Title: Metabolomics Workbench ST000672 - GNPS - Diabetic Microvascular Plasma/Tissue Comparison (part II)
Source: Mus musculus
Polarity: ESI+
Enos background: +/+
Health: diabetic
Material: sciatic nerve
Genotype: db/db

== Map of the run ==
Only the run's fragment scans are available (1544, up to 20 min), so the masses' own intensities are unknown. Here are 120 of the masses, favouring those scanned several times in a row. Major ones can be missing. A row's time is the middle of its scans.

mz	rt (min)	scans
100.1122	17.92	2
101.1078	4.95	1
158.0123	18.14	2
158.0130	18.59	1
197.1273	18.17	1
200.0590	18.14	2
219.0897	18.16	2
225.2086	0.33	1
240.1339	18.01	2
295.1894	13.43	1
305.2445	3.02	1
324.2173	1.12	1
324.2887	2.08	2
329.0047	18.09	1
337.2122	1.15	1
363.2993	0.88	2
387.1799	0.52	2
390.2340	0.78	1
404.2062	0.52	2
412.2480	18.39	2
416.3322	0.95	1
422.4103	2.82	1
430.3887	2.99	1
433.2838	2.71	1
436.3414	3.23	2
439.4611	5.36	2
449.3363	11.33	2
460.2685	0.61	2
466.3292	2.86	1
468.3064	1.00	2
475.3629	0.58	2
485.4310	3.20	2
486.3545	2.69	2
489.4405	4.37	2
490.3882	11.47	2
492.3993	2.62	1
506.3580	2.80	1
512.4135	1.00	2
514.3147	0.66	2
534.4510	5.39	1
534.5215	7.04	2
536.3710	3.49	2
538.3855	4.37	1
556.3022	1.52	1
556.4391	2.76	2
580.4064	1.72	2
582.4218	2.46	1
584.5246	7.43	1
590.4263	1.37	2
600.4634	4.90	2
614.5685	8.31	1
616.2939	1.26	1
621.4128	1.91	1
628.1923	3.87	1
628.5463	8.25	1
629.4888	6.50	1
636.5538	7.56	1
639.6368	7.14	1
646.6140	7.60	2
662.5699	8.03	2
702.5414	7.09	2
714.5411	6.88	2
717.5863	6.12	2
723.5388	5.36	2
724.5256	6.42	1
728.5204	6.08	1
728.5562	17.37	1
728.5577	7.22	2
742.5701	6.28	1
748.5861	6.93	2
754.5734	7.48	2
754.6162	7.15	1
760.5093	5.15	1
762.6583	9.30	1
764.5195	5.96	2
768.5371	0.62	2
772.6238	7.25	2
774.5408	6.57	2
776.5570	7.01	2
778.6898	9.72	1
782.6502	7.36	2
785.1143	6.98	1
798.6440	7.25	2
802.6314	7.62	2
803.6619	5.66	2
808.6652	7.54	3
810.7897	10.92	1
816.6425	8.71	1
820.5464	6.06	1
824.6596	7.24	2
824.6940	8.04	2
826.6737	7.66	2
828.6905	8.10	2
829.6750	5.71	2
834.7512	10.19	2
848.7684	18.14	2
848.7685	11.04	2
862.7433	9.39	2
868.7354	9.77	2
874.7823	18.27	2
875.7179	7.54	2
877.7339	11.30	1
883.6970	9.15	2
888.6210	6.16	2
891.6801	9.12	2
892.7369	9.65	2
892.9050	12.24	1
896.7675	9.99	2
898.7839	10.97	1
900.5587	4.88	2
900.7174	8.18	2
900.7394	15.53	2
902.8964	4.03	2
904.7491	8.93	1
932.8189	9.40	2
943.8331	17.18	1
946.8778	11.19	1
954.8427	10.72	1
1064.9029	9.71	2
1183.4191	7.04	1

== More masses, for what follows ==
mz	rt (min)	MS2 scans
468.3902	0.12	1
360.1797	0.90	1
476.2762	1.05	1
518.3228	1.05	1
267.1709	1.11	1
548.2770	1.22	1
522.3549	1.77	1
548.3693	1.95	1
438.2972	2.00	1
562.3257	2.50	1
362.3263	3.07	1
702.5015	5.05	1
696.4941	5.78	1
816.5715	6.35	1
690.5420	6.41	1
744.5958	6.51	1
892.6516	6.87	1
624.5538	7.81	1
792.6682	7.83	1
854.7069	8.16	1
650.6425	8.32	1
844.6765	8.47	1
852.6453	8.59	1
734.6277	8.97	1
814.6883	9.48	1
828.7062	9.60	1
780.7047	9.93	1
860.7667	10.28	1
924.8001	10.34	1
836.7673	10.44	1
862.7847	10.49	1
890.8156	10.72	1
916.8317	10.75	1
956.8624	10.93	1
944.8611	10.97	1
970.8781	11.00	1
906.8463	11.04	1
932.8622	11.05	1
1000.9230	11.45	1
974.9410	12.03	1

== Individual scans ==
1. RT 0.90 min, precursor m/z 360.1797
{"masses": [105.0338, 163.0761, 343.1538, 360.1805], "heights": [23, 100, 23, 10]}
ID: [M+NH4]+ of C20H22O5; a weak lead is Di(propylene glycol) dibenzoate, CC(COCC(C)OC(=O)c1ccccc1)OC(=O)c1ccccc1 or something close to it.
Annotated peaks:
360.1805 C20H26NO5+ (precursor)
343.1538 C20H23O5+ (loss of NH3)
163.0761 C10H11O2+ (loss of C10H15NO3)
105.0338 C7H5O+
Possible structures for C20H22O5 [M+NH4]+ (probability):
0.40 Di(propylene glycol) dibenzoate, CC(COCC(C)OC(=O)c1ccccc1)OC(=O)c1ccccc1
0.08 3-(3-benzoyloxypropoxy)propyl benzoate, O=C(OCCCOCCCOC(=O)c1ccccc1)c1ccccc1
0.04 2-(2-benzoyloxypropoxy)propyl benzoate, CC(COC(=O)c1ccccc1)OCC(C)OC(=O)c1ccccc1
0.03 2-(1-benzoyloxypropan-2-yloxy)propyl benzoate, CC(COC(=O)c1ccccc1)OC(C)COC(=O)c1ccccc1
0.45 other

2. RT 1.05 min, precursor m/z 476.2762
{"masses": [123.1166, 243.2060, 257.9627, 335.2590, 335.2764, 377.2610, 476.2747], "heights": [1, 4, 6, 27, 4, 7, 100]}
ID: LPE 18:3, C23H42NO7P, [M+H]+; lysophosphatidylethanolamine by its class-specific fragments.
Annotated peaks:
476.2747 C23H43NO7P+ (precursor)
335.2590 C21H35O3+ (loss of C2H8NO4P)
123.1166 C9H15+

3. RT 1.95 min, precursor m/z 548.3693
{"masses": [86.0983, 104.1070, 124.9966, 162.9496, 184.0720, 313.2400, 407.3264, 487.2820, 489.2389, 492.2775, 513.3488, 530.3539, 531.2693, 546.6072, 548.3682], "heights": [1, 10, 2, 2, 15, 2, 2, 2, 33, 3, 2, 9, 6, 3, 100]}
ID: LPC 20:2, C28H54NO7P, [M+H]+; lysophosphatidylcholine by its class-specific fragments.
Annotated peaks:
548.3682 C28H55NO7P+ (precursor)
407.3264 C22H48O4P+ (loss of C6H7NO3)
184.0720 C5H15NO4P+
104.1070 C5H14NO+

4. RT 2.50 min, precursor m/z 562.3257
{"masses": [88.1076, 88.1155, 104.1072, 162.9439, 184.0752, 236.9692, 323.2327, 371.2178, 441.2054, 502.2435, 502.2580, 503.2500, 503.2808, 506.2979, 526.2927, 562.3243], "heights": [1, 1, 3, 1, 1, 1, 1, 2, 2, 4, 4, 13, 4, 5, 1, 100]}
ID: Likely the lipid LPC 18:0 (C26H54NO7P, [M+K]+). Another ion of the same compound would help confirm this.
Annotated peaks:
562.3243 C26H54KNO7P+ (precursor)
506.2979 C23H50KNO6P+ (loss of C3H4O)
503.2500 C23H45KO7P+ (loss of C3H9N)
184.0752 C12H10NO+
104.1072 C5H14NO+

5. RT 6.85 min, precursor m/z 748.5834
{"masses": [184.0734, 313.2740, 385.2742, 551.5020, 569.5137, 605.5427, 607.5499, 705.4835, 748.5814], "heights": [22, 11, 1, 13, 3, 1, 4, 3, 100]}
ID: [M+H]+ of PC 33:0, C41H82NO8P (rule-based lipid annotation).
Annotated peaks:
748.5814 C41H83NO8P+ (precursor)
569.5137 C35H69O5+ (loss of C6H14NO3P)
551.5020 C35H67O4+ (loss of C6H16NO4P)
385.2742 C25H37O3+
313.2740 C19H37O3+
184.0734 C5H15NO4P+

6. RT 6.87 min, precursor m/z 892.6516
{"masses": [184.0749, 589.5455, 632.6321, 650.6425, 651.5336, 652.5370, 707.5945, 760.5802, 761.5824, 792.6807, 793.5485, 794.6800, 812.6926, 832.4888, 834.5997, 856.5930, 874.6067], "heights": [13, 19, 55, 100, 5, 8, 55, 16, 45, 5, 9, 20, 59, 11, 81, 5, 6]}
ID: A weak lead: SHexCer 42:1;O2, C48H93NO11S, [M+H]+.
Annotated peaks:
812.6926 C48H94NO8+ (loss of SO3)
793.5485 C42H81O11S+ (loss of C6H13N)
760.5802 C42H82NO8S+ (loss of C6H12O3)
707.5945 C47H79O4+
651.5336 C40H75O4S+
650.6425 C42H84NO3+
632.6321 C42H82NO2+
589.5455 C38H71NO3+•
184.0749 C12H10NO+

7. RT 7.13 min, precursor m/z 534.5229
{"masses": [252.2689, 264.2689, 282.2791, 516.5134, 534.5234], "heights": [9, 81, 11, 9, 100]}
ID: Lipid: Cer 18:1;O2/17:0 (C35H69NO3, [M+H-H2O]+).
Annotated peaks:
534.5234 C35H68NO2+ (precursor)
516.5134 C35H66NO+ (loss of H2O)
282.2791 C18H36NO+
264.2689 C18H34N+
252.2689 C17H34N+

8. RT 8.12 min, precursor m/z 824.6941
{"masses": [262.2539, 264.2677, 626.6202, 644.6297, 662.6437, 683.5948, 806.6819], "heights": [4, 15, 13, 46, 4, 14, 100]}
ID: [M+H]+ of HexCer 43:2;O2, C49H93NO8.
Annotated peaks:
806.6819 C49H92NO7+ (loss of H2O)
662.6437 C43H84NO3+ (loss of C6H10O5)
644.6297 C43H82NO2+ (loss of C6H12O6)
264.2677 C18H34N+
262.2539 C18H32N+

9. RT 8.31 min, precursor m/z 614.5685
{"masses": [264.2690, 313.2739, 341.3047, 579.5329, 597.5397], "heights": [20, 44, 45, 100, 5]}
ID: [M+NH4]+ of DG 16:0_18:0, C37H72O5 (rule-based lipid annotation).
Annotated peaks:
579.5329 C37H71O4+ (loss of H2O + NH3)
341.3047 C21H41O3+
313.2739 C19H37O3+
264.2690 C18H34N+

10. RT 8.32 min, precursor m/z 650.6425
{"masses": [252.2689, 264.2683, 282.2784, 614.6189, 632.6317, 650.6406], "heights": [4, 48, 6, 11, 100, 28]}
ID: [M+H]+ of Cer 18:1;O2/24:0, C42H83NO3 (rule-based lipid annotation).
Annotated peaks:
650.6406 C42H84NO3+ (precursor)
632.6317 C42H82NO2+ (loss of H2O)
282.2784 C18H36NO+
264.2683 C18H34N+
252.2689 C17H34N+

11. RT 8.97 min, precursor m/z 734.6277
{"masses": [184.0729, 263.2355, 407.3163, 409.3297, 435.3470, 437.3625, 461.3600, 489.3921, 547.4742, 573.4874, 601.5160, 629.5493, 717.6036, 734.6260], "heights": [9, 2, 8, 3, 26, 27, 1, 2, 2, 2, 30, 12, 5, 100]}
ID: [M+NH4]+ of TG 42:3, C45H80O6 (rule-based lipid annotation).
Annotated peaks:
734.6260 C45H84NO6+ (precursor)
717.6036 C45H81O6+ (loss of NH3)
629.5493 C41H73O4+ (loss of C4H11NO2)
601.5160 C39H69O4+ (loss of C6H15NO2)
573.4874 C37H65O4+ (loss of C8H19NO2)
547.4742 C35H63O4+ (loss of C10H21NO2)
489.3921 C31H53O4+
461.3600 C29H49O4+
437.3625 C27H49O4+
435.3470 C27H47O4+
409.3297 C25H45O4+
407.3163 C25H43O4+
263.2355 C18H31O+

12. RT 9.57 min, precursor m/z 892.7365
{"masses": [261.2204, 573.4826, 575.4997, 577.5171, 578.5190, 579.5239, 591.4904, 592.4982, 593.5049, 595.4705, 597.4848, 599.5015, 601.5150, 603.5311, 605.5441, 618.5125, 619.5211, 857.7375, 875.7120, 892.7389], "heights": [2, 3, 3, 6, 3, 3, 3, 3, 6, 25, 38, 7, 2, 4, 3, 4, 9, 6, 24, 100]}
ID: triacylglycerol; TG 54:8; C57H94O6; [M+NH4]+.
Annotated peaks:
892.7389 C57H98NO6+ (precursor)
875.7120 C57H95O6+ (loss of NH3)
618.5125 C38H68NO5+
603.5311 C39H71O4+
601.5150 C39H69O4+
599.5015 C39H67O4+
597.4848 C39H65O4+
595.4705 C39H63O4+
593.5049 C36H67NO5+•
577.5171 C37H69O4+
575.4997 C37H67O4+
261.2204 C18H29O+

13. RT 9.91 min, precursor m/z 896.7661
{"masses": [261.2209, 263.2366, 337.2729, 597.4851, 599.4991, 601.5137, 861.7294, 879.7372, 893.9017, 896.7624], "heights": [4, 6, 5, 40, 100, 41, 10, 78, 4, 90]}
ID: Lipid: TG 54:6 (C57H98O6, [M+NH4]+).
Annotated peaks:
896.7624 C57H102NO6+ (precursor)
861.7294 C57H97O5+ (loss of H2O + NH3)
597.4851 C39H65O4+
337.2729 C21H37O3+
263.2366 C18H31O+
261.2209 C18H29O+

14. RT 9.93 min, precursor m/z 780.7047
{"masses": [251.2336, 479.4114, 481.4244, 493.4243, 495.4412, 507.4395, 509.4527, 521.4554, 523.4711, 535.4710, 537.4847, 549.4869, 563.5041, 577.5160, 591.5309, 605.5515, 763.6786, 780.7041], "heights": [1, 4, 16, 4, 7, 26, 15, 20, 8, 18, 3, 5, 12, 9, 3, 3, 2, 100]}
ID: triacylglycerol; TG 45:1; C48H90O6; [M+NH4]+. Sum composition; the individual chains are not resolved.
Annotated peaks:
780.7041 C48H94NO6+ (precursor)
763.6786 C48H91O6+ (loss of NH3)
605.5515 C39H73O4+ (loss of C9H21NO2)
591.5309 C38H71O4+ (loss of C10H23NO2)
577.5160 C37H69O4+
563.5041 C36H67O4+
549.4869 C35H65O4+
537.4847 C34H65O4+
535.4710 C34H63O4+
523.4711 C33H63O4+
521.4554 C33H61O4+
507.4395 C32H59O4+
495.4412 C31H59O4+
493.4243 C31H57O4+
481.4244 C30H57O4+
479.4114 C30H55O4+

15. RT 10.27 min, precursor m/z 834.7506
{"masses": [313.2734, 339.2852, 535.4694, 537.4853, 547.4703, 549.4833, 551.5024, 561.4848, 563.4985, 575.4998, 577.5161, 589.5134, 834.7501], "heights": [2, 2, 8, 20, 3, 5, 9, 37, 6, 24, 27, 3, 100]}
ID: triacylglycerol; TG 49:2; C52H96O6; [M+NH4]+.
Annotated peaks:
834.7501 C52H100NO6+ (precursor)
577.5161 C37H69O4+
575.4998 C37H67O4+
561.4848 C36H65O4+
551.5024 C35H67O4+
547.4703 C35H63O4+
537.4853 C34H65O4+
535.4694 C34H63O4+
313.2734 C19H37O3+

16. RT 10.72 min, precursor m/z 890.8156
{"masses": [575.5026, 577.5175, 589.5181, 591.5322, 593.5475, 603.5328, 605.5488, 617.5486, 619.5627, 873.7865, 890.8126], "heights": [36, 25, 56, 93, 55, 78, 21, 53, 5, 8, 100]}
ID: Level 3: TG 53:2 | C56H104O6 | [M+NH4]+.
Annotated peaks:
890.8126 C56H108NO6+ (precursor)
873.7865 C56H105O6+ (loss of NH3)
619.5627 C40H75O4+
617.5486 C40H73O4+
605.5488 C39H73O4+
603.5328 C39H71O4+
593.5475 C38H73O4+
591.5322 C38H71O4+
589.5181 C38H69O4+
577.5175 C37H69O4+
575.5026 C37H67O4+

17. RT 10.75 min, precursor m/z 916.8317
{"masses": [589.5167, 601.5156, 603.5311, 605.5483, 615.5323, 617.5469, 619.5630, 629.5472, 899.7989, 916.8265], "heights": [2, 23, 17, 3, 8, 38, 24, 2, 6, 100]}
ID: [M+NH4]+ of TG 55:3, C58H106O6 (rule-based lipid annotation). Only the total of carbons and double bonds is known.
Annotated peaks:
916.8265 C58H110NO6+ (precursor)
629.5472 C41H73O4+
619.5630 C40H75O4+
617.5469 C40H73O4+
615.5323 C40H71O4+
605.5483 C39H73O4+
603.5311 C39H71O4+
601.5156 C39H69O4+
589.5167 C38H69O4+

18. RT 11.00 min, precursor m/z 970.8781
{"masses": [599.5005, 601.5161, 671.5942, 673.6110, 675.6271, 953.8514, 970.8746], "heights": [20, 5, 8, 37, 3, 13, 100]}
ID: triacylglycerol; TG 59:4; C62H112O6; [M+NH4]+.
Annotated peaks:
970.8746 C62H116NO6+ (precursor)
953.8514 C62H113O6+ (loss of NH3)
675.6271 C44H83O4+
673.6110 C44H81O4+
671.5942 C44H79O4+
601.5161 C39H69O4+
599.5005 C39H67O4+

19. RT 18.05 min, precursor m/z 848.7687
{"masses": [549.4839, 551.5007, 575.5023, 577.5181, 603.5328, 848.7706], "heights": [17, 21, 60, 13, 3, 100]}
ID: Lipid: TG 50:2 (C53H98O6, [M+NH4]+). Only the total of carbons and double bonds is known.
Annotated peaks:
848.7706 C53H102NO6+ (precursor)
603.5328 C39H71O4+
577.5181 C37H69O4+
575.5023 C37H67O4+
551.5007 C35H67O4+
549.4839 C35H65O4+

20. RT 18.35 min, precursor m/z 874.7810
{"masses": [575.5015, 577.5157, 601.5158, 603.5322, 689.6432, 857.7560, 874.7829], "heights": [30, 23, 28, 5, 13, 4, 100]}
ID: triacylglycerol; TG 52:3; C55H100O6; [M+NH4]+.
Annotated peaks:
874.7829 C55H104NO6+ (precursor)
857.7560 C55H101O6+ (loss of NH3)
689.6432 C45H85O4+ (loss of C10H19NO2)
603.5322 C39H71O4+
601.5158 C39H69O4+
577.5157 C37H69O4+
575.5015 C37H67O4+

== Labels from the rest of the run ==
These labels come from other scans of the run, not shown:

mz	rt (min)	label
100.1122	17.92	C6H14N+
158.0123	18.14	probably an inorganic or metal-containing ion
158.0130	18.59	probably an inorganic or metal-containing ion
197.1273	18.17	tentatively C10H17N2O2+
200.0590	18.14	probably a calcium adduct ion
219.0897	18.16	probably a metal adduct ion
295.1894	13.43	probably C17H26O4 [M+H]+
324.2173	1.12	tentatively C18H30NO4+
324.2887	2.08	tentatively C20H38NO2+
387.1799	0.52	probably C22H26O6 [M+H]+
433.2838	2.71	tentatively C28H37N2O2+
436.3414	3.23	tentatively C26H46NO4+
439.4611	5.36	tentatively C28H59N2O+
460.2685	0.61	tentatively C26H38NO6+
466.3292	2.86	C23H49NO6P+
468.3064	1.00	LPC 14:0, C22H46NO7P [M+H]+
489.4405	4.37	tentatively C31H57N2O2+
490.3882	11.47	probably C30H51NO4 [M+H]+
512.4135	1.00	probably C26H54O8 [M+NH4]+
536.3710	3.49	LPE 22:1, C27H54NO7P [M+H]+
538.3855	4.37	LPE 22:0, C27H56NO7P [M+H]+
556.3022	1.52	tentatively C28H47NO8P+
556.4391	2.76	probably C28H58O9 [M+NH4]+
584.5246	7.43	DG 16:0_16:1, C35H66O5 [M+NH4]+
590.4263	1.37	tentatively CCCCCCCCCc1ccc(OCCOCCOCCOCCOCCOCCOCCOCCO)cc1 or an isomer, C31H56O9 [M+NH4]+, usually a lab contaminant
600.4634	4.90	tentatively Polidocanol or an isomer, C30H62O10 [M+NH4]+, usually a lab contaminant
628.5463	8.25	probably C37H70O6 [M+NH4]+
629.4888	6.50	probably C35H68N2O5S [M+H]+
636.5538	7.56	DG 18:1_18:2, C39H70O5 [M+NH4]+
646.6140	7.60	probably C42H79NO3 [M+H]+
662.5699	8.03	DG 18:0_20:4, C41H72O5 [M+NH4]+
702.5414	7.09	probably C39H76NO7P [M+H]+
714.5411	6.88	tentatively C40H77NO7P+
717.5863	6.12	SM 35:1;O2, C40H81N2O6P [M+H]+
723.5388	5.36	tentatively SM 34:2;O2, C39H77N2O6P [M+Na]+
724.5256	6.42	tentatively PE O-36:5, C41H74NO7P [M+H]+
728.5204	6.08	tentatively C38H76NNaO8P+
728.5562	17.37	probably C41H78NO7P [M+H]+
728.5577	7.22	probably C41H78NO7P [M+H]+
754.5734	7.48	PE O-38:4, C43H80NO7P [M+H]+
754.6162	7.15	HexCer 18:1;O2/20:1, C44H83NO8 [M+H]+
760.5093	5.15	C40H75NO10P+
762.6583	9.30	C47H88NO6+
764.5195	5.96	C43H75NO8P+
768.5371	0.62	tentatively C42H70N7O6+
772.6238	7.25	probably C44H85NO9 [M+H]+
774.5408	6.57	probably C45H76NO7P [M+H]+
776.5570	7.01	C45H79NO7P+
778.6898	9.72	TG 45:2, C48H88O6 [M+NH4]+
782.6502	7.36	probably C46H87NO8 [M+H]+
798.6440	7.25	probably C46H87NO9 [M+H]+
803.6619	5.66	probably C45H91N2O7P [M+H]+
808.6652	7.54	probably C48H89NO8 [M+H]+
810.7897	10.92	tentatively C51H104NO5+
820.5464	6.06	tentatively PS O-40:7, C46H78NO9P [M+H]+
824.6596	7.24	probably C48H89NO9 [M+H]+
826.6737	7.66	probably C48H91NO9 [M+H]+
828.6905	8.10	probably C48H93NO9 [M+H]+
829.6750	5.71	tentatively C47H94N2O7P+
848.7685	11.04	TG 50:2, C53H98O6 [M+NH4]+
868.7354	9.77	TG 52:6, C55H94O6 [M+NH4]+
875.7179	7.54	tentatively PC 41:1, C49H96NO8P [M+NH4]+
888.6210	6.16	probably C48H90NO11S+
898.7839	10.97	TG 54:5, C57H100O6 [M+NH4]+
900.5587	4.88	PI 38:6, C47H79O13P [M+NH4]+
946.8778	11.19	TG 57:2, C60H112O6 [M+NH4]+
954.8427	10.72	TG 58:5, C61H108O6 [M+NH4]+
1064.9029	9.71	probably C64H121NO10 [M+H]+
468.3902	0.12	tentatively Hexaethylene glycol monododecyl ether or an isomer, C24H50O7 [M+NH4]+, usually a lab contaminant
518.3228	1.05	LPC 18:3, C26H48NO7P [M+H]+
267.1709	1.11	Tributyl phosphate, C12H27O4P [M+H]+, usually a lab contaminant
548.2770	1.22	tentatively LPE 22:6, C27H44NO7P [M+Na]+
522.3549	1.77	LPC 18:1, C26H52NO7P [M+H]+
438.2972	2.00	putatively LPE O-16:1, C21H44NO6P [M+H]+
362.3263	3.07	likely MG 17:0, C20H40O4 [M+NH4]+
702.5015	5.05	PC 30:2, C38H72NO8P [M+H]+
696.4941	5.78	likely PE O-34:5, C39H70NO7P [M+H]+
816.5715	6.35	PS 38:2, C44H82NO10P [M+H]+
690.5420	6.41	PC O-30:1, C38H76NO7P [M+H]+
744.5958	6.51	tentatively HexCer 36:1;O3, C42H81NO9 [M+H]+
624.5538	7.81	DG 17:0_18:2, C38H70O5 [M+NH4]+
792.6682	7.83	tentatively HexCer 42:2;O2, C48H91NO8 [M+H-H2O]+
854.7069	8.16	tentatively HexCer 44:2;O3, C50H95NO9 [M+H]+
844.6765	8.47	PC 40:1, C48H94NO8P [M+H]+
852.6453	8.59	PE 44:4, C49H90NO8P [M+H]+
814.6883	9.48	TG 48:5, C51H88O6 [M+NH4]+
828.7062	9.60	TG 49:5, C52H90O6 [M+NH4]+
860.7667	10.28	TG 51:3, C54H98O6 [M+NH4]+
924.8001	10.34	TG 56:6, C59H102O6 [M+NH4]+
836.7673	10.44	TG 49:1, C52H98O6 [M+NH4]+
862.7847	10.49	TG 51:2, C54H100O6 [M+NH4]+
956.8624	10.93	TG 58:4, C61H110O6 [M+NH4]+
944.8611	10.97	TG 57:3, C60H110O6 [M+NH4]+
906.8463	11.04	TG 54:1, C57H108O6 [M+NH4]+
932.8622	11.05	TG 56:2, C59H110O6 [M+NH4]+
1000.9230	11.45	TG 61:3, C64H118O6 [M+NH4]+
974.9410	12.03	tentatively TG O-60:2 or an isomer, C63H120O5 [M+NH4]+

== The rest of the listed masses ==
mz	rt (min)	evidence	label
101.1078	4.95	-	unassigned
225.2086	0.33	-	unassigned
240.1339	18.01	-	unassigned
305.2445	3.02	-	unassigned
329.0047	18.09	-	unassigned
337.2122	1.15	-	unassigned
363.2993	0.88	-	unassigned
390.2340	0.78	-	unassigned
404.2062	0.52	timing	probably [M+NH4]+ of the molecule that gives 387.1799 (C22H26O6)
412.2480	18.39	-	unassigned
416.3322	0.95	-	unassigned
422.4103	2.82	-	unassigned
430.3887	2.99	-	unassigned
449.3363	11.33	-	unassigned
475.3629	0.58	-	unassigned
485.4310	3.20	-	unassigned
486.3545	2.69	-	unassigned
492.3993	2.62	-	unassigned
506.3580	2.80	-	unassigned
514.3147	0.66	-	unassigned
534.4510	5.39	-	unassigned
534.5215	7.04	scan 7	Cer 18:1;O2/17:0, C35H69NO3 [M+H-H2O]+
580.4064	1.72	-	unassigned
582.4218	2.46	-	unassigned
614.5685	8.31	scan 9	DG 16:0_18:0, C37H72O5 [M+NH4]+
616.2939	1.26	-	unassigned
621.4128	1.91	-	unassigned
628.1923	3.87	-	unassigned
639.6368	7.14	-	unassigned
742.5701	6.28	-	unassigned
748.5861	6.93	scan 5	PC 33:0, C41H82NO8P [M+H]+
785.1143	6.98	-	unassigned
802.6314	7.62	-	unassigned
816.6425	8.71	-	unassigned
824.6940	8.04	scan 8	HexCer 43:2;O2, C49H93NO8 [M+H]+
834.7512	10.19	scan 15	TG 49:2, C52H96O6 [M+NH4]+
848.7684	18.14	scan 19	TG 50:2, C53H98O6 [M+NH4]+
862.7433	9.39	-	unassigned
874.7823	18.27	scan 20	TG 52:3, C55H100O6 [M+NH4]+
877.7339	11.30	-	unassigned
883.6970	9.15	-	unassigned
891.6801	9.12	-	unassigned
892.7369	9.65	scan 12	TG 54:8, C57H94O6 [M+NH4]+
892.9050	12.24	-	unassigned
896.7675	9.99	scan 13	TG 54:6, C57H98O6 [M+NH4]+
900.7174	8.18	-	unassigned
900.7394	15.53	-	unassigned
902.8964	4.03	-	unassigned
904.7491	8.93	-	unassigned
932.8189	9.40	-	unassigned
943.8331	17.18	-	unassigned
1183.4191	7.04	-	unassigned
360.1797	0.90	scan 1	tentatively Di(propylene glycol) dibenzoate or an isomer, C20H22O5 [M+NH4]+, usually a lab contaminant
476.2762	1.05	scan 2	LPE 18:3, C23H42NO7P [M+H]+
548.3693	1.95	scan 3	LPC 20:2, C28H54NO7P [M+H]+
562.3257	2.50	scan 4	likely LPC 18:0, C26H54NO7P [M+K]+
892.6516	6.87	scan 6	tentatively SHexCer 42:1;O2, C48H93NO11S [M+H]+
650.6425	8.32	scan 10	Cer 18:1;O2/24:0, C42H83NO3 [M+H]+
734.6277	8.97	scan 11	TG 42:3, C45H80O6 [M+NH4]+
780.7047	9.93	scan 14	TG 45:1, C48H90O6 [M+NH4]+
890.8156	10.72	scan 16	TG 53:2, C56H104O6 [M+NH4]+
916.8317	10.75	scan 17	TG 55:3, C58H106O6 [M+NH4]+
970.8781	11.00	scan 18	TG 59:4, C62H112O6 [M+NH4]+

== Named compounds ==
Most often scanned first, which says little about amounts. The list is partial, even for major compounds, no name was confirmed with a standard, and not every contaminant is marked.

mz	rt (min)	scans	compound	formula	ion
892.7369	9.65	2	TG 54:8	C57H94O6	[M+NH4]+
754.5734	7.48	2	PE O-38:4	C43H80NO7P	[M+H]+
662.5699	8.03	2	DG 18:0_20:4	C41H72O5	[M+NH4]+
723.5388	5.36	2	tentatively SM 34:2;O2	C39H77N2O6P	[M+Na]+
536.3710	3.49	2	LPE 22:1	C27H54NO7P	[M+H]+
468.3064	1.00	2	LPC 14:0	C22H46NO7P	[M+H]+
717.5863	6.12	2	SM 35:1;O2	C40H81N2O6P	[M+H]+
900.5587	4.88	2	PI 38:6	C47H79O13P	[M+NH4]+
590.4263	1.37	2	tentatively CCCCCCCCCc1ccc(OCCOCCOCCOCCOCCOCCOCCOCCO)cc1 or an isomer, usually a lab contaminant	C31H56O9	[M+NH4]+
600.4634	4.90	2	tentatively Polidocanol or an isomer, usually a lab contaminant	C30H62O10	[M+NH4]+
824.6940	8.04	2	HexCer 43:2;O2	C49H93NO8	[M+H]+
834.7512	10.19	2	TG 49:2	C52H96O6	[M+NH4]+
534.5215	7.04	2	Cer 18:1;O2/17:0	C35H69NO3	[M+H-H2O]+
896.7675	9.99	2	TG 54:6	C57H98O6	[M+NH4]+
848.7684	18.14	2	TG 50:2	C53H98O6	[M+NH4]+
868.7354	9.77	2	TG 52:6	C55H94O6	[M+NH4]+
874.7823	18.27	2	TG 52:3	C55H100O6	[M+NH4]+
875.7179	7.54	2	tentatively PC 41:1	C49H96NO8P	[M+NH4]+
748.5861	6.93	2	PC 33:0	C41H82NO8P	[M+H]+
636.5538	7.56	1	DG 18:1_18:2	C39H70O5	[M+NH4]+
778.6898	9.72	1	TG 45:2	C48H88O6	[M+NH4]+
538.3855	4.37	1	LPE 22:0	C27H56NO7P	[M+H]+
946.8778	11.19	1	TG 57:2	C60H112O6	[M+NH4]+
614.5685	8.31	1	DG 16:0_18:0	C37H72O5	[M+NH4]+
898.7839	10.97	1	TG 54:5	C57H100O6	[M+NH4]+
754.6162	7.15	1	HexCer 18:1;O2/20:1	C44H83NO8	[M+H]+
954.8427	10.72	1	TG 58:5	C61H108O6	[M+NH4]+
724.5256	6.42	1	tentatively PE O-36:5	C41H74NO7P	[M+H]+
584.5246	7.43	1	DG 16:0_16:1	C35H66O5	[M+NH4]+
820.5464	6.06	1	tentatively PS O-40:7	C46H78NO9P	[M+H]+
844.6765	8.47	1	PC 40:1	C48H94NO8P	[M+H]+
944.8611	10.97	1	TG 57:3	C60H110O6	[M+NH4]+
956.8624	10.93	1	TG 58:4	C61H110O6	[M+NH4]+
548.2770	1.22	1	tentatively LPE 22:6	C27H44NO7P	[M+Na]+
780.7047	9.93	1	TG 45:1	C48H90O6	[M+NH4]+
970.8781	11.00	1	TG 59:4	C62H112O6	[M+NH4]+
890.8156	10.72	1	TG 53:2	C56H104O6	[M+NH4]+
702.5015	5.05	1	PC 30:2	C38H72NO8P	[M+H]+
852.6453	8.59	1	PE 44:4	C49H90NO8P	[M+H]+
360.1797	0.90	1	tentatively Di(propylene glycol) dibenzoate or an isomer, usually a lab contaminant	C20H22O5	[M+NH4]+
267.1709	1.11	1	Tributyl phosphate, usually a lab contaminant	C12H27O4P	[M+H]+
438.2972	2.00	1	putatively LPE O-16:1	C21H44NO6P	[M+H]+
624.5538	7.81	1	DG 17:0_18:2	C38H70O5	[M+NH4]+
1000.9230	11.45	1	TG 61:3	C64H118O6	[M+NH4]+
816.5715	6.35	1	PS 38:2	C44H82NO10P	[M+H]+
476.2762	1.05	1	LPE 18:3	C23H42NO7P	[M+H]+
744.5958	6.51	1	tentatively HexCer 36:1;O3	C42H81NO9	[M+H]+
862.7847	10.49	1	TG 51:2	C54H100O6	[M+NH4]+
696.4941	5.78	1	likely PE O-34:5	C39H70NO7P	[M+H]+
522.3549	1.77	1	LPC 18:1	C26H52NO7P	[M+H]+
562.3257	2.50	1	likely LPC 18:0	C26H54NO7P	[M+K]+
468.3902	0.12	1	tentatively Hexaethylene glycol monododecyl ether or an isomer, usually a lab contaminant	C24H50O7	[M+NH4]+
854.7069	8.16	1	tentatively HexCer 44:2;O3	C50H95NO9	[M+H]+
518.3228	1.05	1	LPC 18:3	C26H48NO7P	[M+H]+
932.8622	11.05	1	TG 56:2	C59H110O6	[M+NH4]+
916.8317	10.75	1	TG 55:3	C58H106O6	[M+NH4]+
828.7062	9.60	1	TG 49:5	C52H90O6	[M+NH4]+
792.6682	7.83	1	tentatively HexCer 42:2;O2	C48H91NO8	[M+H-H2O]+
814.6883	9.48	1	TG 48:5	C51H88O6	[M+NH4]+
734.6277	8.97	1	TG 42:3	C45H80O6	[M+NH4]+
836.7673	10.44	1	TG 49:1	C52H98O6	[M+NH4]+
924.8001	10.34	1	TG 56:6	C59H102O6	[M+NH4]+
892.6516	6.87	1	tentatively SHexCer 42:1;O2	C48H93NO11S	[M+H]+
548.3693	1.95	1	LPC 20:2	C28H54NO7P	[M+H]+
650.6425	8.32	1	Cer 18:1;O2/24:0	C42H83NO3	[M+H]+
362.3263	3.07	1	likely MG 17:0	C20H40O4	[M+NH4]+
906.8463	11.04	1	TG 54:1	C57H108O6	[M+NH4]+
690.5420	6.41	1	PC O-30:1	C38H76NO7P	[M+H]+
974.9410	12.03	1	tentatively TG O-60:2 or an isomer	C63H120O5	[M+NH4]+
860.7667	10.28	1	TG 51:3	C54H98O6	[M+NH4]+